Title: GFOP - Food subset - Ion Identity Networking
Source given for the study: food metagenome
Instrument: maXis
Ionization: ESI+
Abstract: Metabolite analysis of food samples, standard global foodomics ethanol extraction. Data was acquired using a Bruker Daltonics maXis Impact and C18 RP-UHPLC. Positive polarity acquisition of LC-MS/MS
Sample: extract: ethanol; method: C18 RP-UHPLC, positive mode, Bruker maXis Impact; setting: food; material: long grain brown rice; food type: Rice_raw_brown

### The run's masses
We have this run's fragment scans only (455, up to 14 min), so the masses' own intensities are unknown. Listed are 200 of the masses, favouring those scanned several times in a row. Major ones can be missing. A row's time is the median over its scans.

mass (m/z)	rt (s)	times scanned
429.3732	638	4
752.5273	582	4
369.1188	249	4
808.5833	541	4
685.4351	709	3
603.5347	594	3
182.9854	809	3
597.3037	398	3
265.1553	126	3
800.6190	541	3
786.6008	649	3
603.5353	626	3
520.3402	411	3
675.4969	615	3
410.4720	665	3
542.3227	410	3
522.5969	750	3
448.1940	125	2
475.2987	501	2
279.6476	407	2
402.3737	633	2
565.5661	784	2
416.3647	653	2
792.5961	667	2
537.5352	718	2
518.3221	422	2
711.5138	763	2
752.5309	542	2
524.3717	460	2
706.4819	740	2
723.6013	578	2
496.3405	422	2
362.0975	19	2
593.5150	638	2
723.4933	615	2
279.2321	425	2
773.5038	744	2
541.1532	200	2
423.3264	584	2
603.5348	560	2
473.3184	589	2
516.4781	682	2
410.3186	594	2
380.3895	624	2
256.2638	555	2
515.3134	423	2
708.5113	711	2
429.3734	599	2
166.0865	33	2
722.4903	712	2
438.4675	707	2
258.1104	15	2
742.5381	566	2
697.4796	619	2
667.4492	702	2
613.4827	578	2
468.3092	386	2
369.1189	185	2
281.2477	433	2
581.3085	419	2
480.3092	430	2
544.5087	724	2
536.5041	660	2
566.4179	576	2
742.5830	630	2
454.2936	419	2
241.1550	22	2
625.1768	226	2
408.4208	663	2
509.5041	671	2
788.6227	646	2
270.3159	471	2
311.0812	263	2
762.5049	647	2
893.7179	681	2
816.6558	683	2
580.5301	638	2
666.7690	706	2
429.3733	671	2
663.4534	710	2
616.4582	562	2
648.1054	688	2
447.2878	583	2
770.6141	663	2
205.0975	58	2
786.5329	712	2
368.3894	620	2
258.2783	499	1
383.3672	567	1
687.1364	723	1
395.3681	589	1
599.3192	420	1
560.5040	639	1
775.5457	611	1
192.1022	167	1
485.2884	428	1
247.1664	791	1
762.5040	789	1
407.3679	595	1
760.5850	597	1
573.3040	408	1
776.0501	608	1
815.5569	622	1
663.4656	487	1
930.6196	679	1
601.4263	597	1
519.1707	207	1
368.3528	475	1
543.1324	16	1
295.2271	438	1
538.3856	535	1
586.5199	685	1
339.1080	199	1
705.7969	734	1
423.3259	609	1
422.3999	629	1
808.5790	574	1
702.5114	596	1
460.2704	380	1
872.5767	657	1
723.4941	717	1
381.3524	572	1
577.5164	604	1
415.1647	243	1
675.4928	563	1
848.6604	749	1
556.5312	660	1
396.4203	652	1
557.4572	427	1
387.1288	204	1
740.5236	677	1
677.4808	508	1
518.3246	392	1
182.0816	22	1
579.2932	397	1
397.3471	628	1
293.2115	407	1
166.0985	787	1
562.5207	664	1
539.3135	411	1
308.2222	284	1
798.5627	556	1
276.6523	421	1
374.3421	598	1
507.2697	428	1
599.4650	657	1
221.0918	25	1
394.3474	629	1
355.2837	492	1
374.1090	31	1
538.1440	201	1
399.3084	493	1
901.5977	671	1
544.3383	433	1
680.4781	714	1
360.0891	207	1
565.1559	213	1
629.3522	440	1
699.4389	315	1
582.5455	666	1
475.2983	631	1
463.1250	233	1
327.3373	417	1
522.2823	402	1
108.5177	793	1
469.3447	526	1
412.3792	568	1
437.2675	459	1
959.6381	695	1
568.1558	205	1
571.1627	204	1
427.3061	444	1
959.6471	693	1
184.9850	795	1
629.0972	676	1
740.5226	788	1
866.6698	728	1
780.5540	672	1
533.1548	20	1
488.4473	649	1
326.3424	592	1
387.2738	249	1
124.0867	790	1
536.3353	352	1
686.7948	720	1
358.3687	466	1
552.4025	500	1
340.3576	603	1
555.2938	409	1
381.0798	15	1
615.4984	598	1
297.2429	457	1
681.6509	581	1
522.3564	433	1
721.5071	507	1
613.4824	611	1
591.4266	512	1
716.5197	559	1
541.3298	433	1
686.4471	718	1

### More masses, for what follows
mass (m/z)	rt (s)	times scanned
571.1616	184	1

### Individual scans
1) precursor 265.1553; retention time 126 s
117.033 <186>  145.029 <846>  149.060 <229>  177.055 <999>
Putatively Feruloylputrescine (C14H20N2O3, [M+H]+): COc1cc(C=CC(=O)NCCCCN)ccc1O.
Peak formulas, by exact mass:
117.033 C8H5O+
145.029 C9H5O2+
149.060 C9H9O2+
177.055 C10H9O3+ feruloyl acylium

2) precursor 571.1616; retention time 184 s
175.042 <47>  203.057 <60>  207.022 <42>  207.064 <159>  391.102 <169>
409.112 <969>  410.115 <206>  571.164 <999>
Sibiricose A1, C23H32O15, [M+Na]+, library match (level 2). SMILES COc1cc(C=CC(=O)OCC2OC(OC3(CO)OC(CO)C(O)C3O)C(O)C(O)C2O)cc(OC)c1O The spectrum does not separate it from Sibiricose A6 (COc1cc(C=CC(=O)OC2C(O)C(CO)OC2(CO)OC2OC(CO)C(O)C(O)C2O)cc(OC)c1O).
Peak formulas, by exact mass:
409.112 C17H22NaO10+
571.164 C23H32NaO15+ precursor

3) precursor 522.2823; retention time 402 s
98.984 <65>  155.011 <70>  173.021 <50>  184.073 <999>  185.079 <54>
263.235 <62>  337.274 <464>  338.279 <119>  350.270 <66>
Tentatively the lipid LPS 18:2 (C24H44NO9P, [M+H]+).
Peak formulas, by exact mass:
98.984 H4O4P+
155.011 C3H8O5P+
173.021 C3H10O6P+
184.073 C5H15NO4P+
337.274 C21H37O3+
350.270 C21H36NO3+

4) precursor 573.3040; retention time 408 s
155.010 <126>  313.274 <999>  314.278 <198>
Probably LPI 16:0, C25H49O12P, as [M+H]+.
Peak formulas, by exact mass:
155.010 C3H8O5P+
313.274 C19H37O3+

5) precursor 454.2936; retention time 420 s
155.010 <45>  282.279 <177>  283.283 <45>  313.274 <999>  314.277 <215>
[M+H]+ of LPE 16:0, C21H44NO7P (rule-based lipid annotation).
Peak formulas, by exact mass:
155.010 C3H8O5P+
282.279 C18H36NO+
313.274 C19H37O3+

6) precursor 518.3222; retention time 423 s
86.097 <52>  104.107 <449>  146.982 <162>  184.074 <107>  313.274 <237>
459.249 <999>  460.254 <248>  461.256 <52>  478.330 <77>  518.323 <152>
[M+Na]+ of C24H50NO7P. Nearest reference: LPC 16:0; the fit is partial.
Peak formulas, by exact mass:
86.097 C5H12N+
104.107 C5H14NO+
146.982 C2H5NaO4P+
313.274 C19H37O3+
459.249 C21H41NaO7P+ (C3H9N lost)
518.323 C24H50NNaO7P+ precursor

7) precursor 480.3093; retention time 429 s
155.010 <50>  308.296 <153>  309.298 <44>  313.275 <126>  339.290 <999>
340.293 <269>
lysophosphatidylethanolamine; LPE 18:1; C23H46NO7P; [M+H]+.
Peak formulas, by exact mass:
155.010 C3H8O5P+
308.296 C20H38NO+
313.275 C19H37O3+
339.290 C21H39O3+

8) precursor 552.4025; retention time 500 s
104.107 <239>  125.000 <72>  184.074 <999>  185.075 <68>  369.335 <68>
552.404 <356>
Lipid: LPC 20:0 (C28H58NO7P, [M+H]+).
Peak formulas, by exact mass:
104.107 C5H14NO+
125.000 C2H6O4P+
184.074 C5H15NO4P+
552.404 C28H59NO7P+ precursor

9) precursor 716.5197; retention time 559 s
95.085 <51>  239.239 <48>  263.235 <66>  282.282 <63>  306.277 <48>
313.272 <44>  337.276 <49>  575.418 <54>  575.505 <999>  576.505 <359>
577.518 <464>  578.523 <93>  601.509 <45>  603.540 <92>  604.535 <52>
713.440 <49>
Level 3: PE 34:2 | C39H74NO8P | [M+H]+.
Peak formulas, by exact mass:
95.085 C7H11+
575.505 C37H67O4+
577.518 C37H69O4+

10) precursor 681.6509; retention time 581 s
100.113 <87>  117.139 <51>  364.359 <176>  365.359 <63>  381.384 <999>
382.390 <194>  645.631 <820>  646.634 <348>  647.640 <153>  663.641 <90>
Tentatively CCCCCCC(O)CCCCCCCCCCC(=O)NCCCCCCNC(=O)CCCCCCCCCCC(O)CCCCCC or a related isomer (C42H84N2O4, [M+H]+). Class: Fatty Acyls.
Peak formulas, by exact mass:
100.113 C6H14N+
117.139 C6H17N2+
364.359 C24H46NO+
381.384 C24H49N2O+
645.631 C42H81N2O2+ (2 H2O lost)
663.641 C42H83N2O3+ (H2O lost)

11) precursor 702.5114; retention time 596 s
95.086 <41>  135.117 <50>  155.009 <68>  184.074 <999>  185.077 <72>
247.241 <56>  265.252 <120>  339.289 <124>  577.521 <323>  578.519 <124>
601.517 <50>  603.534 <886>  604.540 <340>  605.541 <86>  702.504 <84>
Fragments are those of a phosphatidylcholine. Mass fits PC 30:2, C38H72NO8P, as [M+H]+.
Peak formulas, by exact mass:
95.086 C7H11+
135.117 C10H15+
184.074 C5H15NO4P+
247.241 C18H31+
265.252 C18H33O+
339.289 C21H39O3+
577.521 C37H69O4+
702.504 C38H73NO8P+ precursor

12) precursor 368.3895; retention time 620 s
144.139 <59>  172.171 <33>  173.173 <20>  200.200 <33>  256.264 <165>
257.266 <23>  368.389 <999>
Tentatively N-octylhexadecanamide, CCCCCCCCCCCCCCCC(=O)NCCCCCCCC or a related isomer (C24H49NO, [M+H]+). Class: Fatty Acyls.
Peak formulas, by exact mass:
144.139 C8H18NO+
200.200 C12H26NO+
256.264 C16H34NO+
368.389 C24H50NO+ precursor

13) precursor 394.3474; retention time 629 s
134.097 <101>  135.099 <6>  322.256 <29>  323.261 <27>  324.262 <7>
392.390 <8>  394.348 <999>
[M+H]+ of C28H43N, probably DODPA, CC(C)(C)CC(C)(C)c1ccc(Nc2ccc(C(C)(C)CC(C)(C)C)cc2)cc1.
Peak formulas, by exact mass:
134.097 C9H12N+
323.261 C23H33N+•
394.348 C28H44N+ precursor
Structure candidates for C28H43N [M+H]+, most likely first:
71% DODPA, CC(C)(C)CC(C)(C)c1ccc(Nc2ccc(C(C)(C)CC(C)(C)C)cc2)cc1
12% CCCCCC(C)(C)c1ccc(Nc2ccc(C(C)(C)CCCCC)cc2)cc1
4% CCC(C)(C)C(C)(C)c1ccc(Nc2ccc(C(C)(C)C(C)(C)CC)cc2)cc1
13% something else

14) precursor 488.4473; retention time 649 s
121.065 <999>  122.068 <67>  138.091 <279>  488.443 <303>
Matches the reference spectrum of N-Tetracosanoyltyramine. Formula C32H57NO2, ion [M+H]+, structure CCCCCCCCCCCCCCCCCCCCCCCC(=O)NCCc1ccc(O)cc1. Chain, branch and double-bond positions are not determined.
Peak formulas, by exact mass:
121.065 C8H9O+
138.091 C8H12NO+
488.443 C32H58NO2+ precursor

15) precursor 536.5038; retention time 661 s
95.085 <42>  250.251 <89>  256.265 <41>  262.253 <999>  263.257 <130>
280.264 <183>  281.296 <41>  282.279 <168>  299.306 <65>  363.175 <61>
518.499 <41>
Tentatively the lipid Cer 34:2;O2 (C34H65NO3, [M+H]+). This ion alone may not settle the call.
Peak formulas, by exact mass:
95.085 C7H11+
256.265 C16H34NO+
262.253 C18H32N+
280.264 C18H34NO+
282.279 C18H36NO+

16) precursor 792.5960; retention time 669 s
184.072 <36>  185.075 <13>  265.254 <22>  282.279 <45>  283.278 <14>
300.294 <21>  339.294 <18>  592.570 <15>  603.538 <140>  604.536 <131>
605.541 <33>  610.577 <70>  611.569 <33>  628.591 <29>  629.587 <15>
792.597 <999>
[M+Na]+ of HexCer 38:2;O3, C44H83NO9. This ion alone may not settle the call.
Peak formulas, by exact mass:
282.279 C18H36NO+
339.294 C24H37N+•
610.577 C38H76NO4+
792.597 C44H83NNaO9+ precursor

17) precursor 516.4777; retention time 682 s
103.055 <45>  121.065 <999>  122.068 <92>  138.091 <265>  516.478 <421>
Tentatively N-[2-(4-hydroxyphenyl)ethyl]hexacosanamide, CCCCCCCCCCCCCCCCCCCCCCCCCC(=O)NCCc1ccc(O)cc1 or a related isomer (C34H61NO2, [M+H]+). Class: Phenols.
Peak formulas, by exact mass:
121.065 C8H9O+
138.091 C8H12NO+
516.478 C34H62NO2+ precursor

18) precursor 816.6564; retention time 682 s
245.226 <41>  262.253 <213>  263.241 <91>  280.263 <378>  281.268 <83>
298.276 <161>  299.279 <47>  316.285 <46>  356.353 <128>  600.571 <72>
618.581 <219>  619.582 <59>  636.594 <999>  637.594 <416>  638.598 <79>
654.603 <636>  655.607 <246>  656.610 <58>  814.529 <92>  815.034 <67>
Tentatively the lipid HexCer 40:1;O4 (C46H89NO10, [M+H]+).
Peak formulas, by exact mass:
245.226 C18H29+
262.253 C18H32N+
280.263 C18H34NO+
316.285 C18H38NO3+
356.353 C22H46NO2+
618.581 C40H76NO3+
636.594 C40H78NO4+
637.594 C44H77O2+
654.603 C40H80NO5+

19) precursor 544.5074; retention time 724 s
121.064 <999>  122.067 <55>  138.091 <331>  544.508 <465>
Tentatively N-[2-(4-hydroxyphenyl)ethyl]octacosanamide, CCCCCCCCCCCCCCCCCCCCCCCCCCCC(=O)NCCc1ccc(O)cc1 or a related isomer (C36H65NO2, [M+H]+).
Peak formulas, by exact mass:
121.064 C8H9O+
138.091 C8H12NO+
544.508 C36H66NO2+ precursor

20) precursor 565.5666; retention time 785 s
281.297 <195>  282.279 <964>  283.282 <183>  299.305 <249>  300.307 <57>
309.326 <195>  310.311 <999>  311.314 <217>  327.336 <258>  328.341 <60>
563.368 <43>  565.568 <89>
[M+H]+ of C36H72N2O2; probably N-[2-(hexadecanoylamino)ethyl]octadecanamide, CCCCCCCCCCCCCCCCCC(=O)NCCNC(=O)CCCCCCCCCCCCCCC or a near isomer.
Peak formulas, by exact mass:
282.279 C18H36NO+
299.305 C18H39N2O+
309.326 C20H41N2+
310.311 C20H40NO+
327.336 C20H43N2O+
565.568 C36H73N2O2+ precursor

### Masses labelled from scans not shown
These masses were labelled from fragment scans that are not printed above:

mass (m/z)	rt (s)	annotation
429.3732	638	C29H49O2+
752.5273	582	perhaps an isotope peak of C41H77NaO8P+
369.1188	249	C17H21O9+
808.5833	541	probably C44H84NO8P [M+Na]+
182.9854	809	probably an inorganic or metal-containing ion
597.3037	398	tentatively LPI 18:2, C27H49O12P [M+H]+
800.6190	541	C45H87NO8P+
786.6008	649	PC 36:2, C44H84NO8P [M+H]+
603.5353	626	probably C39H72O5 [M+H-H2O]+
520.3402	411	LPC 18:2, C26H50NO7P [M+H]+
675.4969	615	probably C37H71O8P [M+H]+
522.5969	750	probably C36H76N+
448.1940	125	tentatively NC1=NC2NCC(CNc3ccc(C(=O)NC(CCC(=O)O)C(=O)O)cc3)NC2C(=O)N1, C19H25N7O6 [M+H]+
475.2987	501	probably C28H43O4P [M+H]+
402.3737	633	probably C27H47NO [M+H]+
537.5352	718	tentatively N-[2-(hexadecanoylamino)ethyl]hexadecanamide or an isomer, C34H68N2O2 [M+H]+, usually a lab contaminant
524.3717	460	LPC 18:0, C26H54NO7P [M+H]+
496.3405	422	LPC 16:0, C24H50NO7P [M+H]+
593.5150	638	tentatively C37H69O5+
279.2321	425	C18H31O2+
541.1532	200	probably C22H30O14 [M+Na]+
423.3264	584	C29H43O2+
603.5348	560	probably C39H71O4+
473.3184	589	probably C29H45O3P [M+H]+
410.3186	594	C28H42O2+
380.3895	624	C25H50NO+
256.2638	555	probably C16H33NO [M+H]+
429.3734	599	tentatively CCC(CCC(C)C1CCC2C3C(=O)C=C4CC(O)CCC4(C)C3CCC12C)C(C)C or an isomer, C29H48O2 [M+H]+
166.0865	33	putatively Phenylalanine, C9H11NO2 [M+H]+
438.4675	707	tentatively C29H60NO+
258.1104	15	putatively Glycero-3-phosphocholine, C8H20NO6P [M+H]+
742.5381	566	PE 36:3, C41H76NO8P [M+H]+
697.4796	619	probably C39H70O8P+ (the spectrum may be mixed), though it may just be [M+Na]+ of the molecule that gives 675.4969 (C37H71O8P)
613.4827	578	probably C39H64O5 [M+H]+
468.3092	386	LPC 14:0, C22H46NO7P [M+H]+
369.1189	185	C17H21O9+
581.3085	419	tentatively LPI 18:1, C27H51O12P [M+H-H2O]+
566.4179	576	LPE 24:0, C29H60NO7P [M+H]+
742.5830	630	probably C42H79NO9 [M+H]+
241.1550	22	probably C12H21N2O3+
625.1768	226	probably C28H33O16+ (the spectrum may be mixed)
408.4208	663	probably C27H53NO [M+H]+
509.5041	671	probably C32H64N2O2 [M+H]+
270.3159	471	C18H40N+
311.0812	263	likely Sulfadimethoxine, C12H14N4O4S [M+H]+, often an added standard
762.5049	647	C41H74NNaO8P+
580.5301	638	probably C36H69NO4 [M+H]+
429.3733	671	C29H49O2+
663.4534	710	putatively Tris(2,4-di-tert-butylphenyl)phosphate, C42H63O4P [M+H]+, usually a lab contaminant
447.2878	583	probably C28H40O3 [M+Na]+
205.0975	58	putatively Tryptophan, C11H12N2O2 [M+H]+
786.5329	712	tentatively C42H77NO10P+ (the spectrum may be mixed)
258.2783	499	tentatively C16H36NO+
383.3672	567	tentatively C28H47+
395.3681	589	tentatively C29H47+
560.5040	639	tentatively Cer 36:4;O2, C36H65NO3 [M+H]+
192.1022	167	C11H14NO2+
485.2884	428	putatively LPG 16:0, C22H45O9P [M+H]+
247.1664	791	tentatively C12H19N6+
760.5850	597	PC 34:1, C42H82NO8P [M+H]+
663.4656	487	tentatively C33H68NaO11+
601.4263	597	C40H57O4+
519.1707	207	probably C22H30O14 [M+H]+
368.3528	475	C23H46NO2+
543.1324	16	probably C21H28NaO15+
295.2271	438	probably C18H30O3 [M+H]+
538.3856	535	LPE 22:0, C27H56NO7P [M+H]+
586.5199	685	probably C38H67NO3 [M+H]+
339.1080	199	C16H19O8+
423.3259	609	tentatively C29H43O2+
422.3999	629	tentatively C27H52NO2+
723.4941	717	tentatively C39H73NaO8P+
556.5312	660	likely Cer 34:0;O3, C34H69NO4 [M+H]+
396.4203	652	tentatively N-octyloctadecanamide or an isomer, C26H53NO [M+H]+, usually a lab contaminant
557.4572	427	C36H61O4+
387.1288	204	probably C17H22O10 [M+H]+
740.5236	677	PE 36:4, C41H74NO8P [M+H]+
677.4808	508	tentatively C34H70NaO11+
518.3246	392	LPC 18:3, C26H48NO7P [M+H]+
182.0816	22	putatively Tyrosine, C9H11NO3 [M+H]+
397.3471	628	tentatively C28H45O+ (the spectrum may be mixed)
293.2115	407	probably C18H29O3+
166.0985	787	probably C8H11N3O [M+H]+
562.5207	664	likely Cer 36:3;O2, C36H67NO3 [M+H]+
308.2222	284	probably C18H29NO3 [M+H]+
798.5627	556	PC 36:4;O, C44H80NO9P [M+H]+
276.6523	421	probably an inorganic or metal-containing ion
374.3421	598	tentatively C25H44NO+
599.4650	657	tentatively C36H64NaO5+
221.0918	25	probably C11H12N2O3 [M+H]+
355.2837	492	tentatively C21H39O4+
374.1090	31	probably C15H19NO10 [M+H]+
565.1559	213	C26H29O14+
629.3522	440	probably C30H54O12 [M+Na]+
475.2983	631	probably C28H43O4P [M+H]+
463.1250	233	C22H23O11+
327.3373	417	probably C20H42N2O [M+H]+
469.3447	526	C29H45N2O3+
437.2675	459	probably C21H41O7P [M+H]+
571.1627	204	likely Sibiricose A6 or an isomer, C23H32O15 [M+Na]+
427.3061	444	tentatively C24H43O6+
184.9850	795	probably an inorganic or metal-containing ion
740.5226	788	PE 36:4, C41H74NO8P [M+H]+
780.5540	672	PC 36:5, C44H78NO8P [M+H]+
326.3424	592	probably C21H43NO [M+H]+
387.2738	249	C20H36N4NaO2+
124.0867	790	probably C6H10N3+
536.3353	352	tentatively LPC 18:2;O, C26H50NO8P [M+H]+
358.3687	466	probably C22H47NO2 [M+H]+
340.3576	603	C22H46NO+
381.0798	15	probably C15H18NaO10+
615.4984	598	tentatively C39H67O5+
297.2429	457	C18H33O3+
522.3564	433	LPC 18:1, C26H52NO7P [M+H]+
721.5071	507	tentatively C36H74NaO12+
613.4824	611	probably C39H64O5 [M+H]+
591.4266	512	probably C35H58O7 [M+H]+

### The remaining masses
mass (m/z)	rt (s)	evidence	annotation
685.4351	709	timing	probably [M+Na]+ of the molecule that gives 663.4534 (putatively Tris(2,4-di-tert-butylphenyl)phosphate), usually a lab contaminant
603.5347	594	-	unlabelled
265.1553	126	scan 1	putatively Feruloylputrescine, C14H20N2O3 [M+H]+
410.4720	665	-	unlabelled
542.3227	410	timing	probably [M+Na]+ of the molecule that gives 520.3402 (LPC 18:2)
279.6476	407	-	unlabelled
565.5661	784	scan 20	likely N-[2-(hexadecanoylamino)ethyl]octadecanamide or an isomer, C36H72N2O2 [M+H]+, usually a lab contaminant
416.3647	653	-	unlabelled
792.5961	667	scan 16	likely HexCer 38:2;O3, C44H83NO9 [M+Na]+
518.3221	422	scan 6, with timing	probably [M+Na]+ of the molecule that gives 496.3405 (LPC 16:0)
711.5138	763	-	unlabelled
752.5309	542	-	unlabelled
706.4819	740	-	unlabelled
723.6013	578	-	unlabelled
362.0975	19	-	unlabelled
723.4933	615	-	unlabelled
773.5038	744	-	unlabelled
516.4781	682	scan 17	tentatively N-[2-(4-hydroxyphenyl)ethyl]hexacosanamide or an isomer, C34H61NO2 [M+H]+
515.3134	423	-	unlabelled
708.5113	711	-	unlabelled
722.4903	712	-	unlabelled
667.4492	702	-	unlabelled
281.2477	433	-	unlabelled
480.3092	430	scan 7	LPE 18:1, C23H46NO7P [M+H]+
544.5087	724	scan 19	tentatively N-[2-(4-hydroxyphenyl)ethyl]octacosanamide or an isomer, C36H65NO2 [M+H]+
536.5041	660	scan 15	tentatively Cer 34:2;O2, C34H65NO3 [M+H]+
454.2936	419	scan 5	LPE 16:0, C21H44NO7P [M+H]+
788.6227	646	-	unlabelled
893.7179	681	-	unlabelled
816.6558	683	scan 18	tentatively HexCer 40:1;O4, C46H89NO10 [M+H]+
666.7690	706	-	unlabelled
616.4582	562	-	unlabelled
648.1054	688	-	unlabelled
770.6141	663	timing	probably [M+H]+ of the molecule that gives 792.5961 (likely HexCer 38:2;O3)
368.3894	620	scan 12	tentatively N-octylhexadecanamide or an isomer, C24H49NO [M+H]+, usually a lab contaminant
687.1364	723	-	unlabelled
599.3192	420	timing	probably [M+H]+ of the molecule that gives 581.3085 (tentatively LPI 18:1)
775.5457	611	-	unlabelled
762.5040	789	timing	probably [M+Na]+ of the molecule that gives 740.5226 (PE 36:4)
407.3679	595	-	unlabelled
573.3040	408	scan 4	likely LPI 16:0, C25H49O12P [M+H]+
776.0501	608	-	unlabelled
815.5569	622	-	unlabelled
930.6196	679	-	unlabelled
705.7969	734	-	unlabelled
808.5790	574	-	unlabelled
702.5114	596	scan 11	PC 30:2, C38H72NO8P [M+H]+
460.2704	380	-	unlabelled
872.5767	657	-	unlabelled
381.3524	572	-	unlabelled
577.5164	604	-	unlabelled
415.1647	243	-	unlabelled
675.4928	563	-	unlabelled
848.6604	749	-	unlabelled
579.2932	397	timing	probably [M+H-H2O]+ of the molecule that gives 597.3037 (tentatively LPI 18:2)
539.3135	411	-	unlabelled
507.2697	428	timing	probably [M+Na]+ of the molecule that gives 485.2884 (putatively LPG 16:0)
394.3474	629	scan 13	likely DODPA, C28H43N [M+H]+, usually a lab contaminant
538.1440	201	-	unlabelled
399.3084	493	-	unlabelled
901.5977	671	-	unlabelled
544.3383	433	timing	probably [M+Na]+ of the molecule that gives 522.3564 (LPC 18:1)
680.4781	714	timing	probably [M+NH4]+ of the molecule that gives 663.4534 (putatively Tris(2,4-di-tert-butylphenyl)phosphate), usually a lab contaminant
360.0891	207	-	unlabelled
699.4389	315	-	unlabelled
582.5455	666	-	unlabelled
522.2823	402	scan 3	tentatively LPS 18:2, C24H44NO9P [M+H]+
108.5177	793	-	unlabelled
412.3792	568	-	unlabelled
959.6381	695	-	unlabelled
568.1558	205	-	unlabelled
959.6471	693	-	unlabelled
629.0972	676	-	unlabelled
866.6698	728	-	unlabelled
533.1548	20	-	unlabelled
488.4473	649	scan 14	putatively N-Tetracosanoyltyramine or an isomer, C32H57NO2 [M+H]+
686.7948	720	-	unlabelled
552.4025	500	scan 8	LPC 20:0, C28H58NO7P [M+H]+
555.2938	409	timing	probably [M+H-H2O]+ of the molecule that gives 573.3040 (likely LPI 16:0)
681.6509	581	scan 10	tentatively CCCCCCC(O)CCCCCCCCCCC(=O)NCCCCCCNC(=O)CCCCCCCCCCC(O)CCCCCC or an isomer, C42H84N2O4 [M+H]+, usually a lab contaminant
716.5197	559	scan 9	PE 34:2, C39H74NO8P [M+H]+
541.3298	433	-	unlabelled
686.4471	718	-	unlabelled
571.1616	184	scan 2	putatively Sibiricose A1 or an isomer, C23H32O15 [M+Na]+

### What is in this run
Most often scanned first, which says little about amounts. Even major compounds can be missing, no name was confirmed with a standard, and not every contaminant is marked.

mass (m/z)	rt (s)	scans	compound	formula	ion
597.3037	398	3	tentatively LPI 18:2	C27H49O12P	[M+H]+
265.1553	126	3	putatively Feruloylputrescine	C14H20N2O3	[M+H]+
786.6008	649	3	PC 36:2	C44H84NO8P	[M+H]+
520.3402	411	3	LPC 18:2	C26H50NO7P	[M+H]+
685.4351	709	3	putatively Tris(2,4-di-tert-butylphenyl)phosphate, usually a lab contaminant	C42H63O4P	probably [M+Na]+
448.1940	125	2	tentatively NC1=NC2NCC(CNc3ccc(C(=O)NC(CCC(=O)O)C(=O)O)cc3)NC2C(=O)N1	C19H25N7O6	[M+H]+
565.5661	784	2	likely N-[2-(hexadecanoylamino)ethyl]octadecanamide or an isomer, usually a lab contaminant	C36H72N2O2	[M+H]+
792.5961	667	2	likely HexCer 38:2;O3	C44H83NO9	[M+Na]+
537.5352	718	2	tentatively N-[2-(hexadecanoylamino)ethyl]hexadecanamide or an isomer, usually a lab contaminant	C34H68N2O2	[M+H]+
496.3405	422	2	LPC 16:0	C24H50NO7P	[M+H]+
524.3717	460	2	LPC 18:0	C26H54NO7P	[M+H]+
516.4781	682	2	tentatively N-[2-(4-hydroxyphenyl)ethyl]hexacosanamide or an isomer	C34H61NO2	[M+H]+
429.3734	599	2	tentatively CCC(CCC(C)C1CCC2C3C(=O)C=C4CC(O)CCC4(C)C3CCC12C)C(C)C or an isomer	C29H48O2	[M+H]+
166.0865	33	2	putatively Phenylalanine	C9H11NO2	[M+H]+
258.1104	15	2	putatively Glycero-3-phosphocholine	C8H20NO6P	[M+H]+
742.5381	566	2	PE 36:3	C41H76NO8P	[M+H]+
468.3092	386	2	LPC 14:0	C22H46NO7P	[M+H]+
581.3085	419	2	tentatively LPI 18:1	C27H51O12P	[M+H-H2O]+
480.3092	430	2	LPE 18:1	C23H46NO7P	[M+H]+
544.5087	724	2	tentatively N-[2-(4-hydroxyphenyl)ethyl]octacosanamide or an isomer	C36H65NO2	[M+H]+
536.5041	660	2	tentatively Cer 34:2;O2	C34H65NO3	[M+H]+
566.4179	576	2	LPE 24:0	C29H60NO7P	[M+H]+
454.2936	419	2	LPE 16:0	C21H44NO7P	[M+H]+
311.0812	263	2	likely Sulfadimethoxine, often an added standard	C12H14N4O4S	[M+H]+
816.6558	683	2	tentatively HexCer 40:1;O4	C46H89NO10	[M+H]+
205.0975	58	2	putatively Tryptophan	C11H12N2O2	[M+H]+
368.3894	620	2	tentatively N-octylhexadecanamide or an isomer, usually a lab contaminant	C24H49NO	[M+H]+
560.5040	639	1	tentatively Cer 36:4;O2	C36H65NO3	[M+H]+
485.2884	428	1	putatively LPG 16:0	C22H45O9P	[M+H]+
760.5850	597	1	PC 34:1	C42H82NO8P	[M+H]+
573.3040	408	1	likely LPI 16:0	C25H49O12P	[M+H]+
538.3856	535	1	LPE 22:0	C27H56NO7P	[M+H]+
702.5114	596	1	PC 30:2	C38H72NO8P	[M+H]+
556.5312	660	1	likely Cer 34:0;O3	C34H69NO4	[M+H]+
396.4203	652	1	tentatively N-octyloctadecanamide or an isomer, usually a lab contaminant	C26H53NO	[M+H]+
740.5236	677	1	PE 36:4	C41H74NO8P	[M+H]+
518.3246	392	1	LPC 18:3	C26H48NO7P	[M+H]+
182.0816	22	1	putatively Tyrosine	C9H11NO3	[M+H]+
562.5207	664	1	likely Cer 36:3;O2	C36H67NO3	[M+H]+
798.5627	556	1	PC 36:4;O	C44H80NO9P	[M+H]+
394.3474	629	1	likely DODPA, usually a lab contaminant	C28H43N	[M+H]+
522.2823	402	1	tentatively LPS 18:2	C24H44NO9P	[M+H]+
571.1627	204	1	likely Sibiricose A6 or an isomer	C23H32O15	[M+Na]+
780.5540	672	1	PC 36:5	C44H78NO8P	[M+H]+
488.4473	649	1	putatively N-Tetracosanoyltyramine or an isomer	C32H57NO2	[M+H]+
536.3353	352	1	tentatively LPC 18:2;O	C26H50NO8P	[M+H]+
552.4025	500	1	LPC 20:0	C28H58NO7P	[M+H]+
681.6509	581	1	tentatively CCCCCCC(O)CCCCCCCCCCC(=O)NCCCCCCNC(=O)CCCCCCCCCCC(O)CCCCCC or an isomer, usually a lab contaminant	C42H84N2O4	[M+H]+
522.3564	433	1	LPC 18:1	C26H52NO7P	[M+H]+
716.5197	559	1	PE 34:2	C39H74NO8P	[M+H]+
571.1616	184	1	putatively Sibiricose A1 or an isomer	C23H32O15	[M+Na]+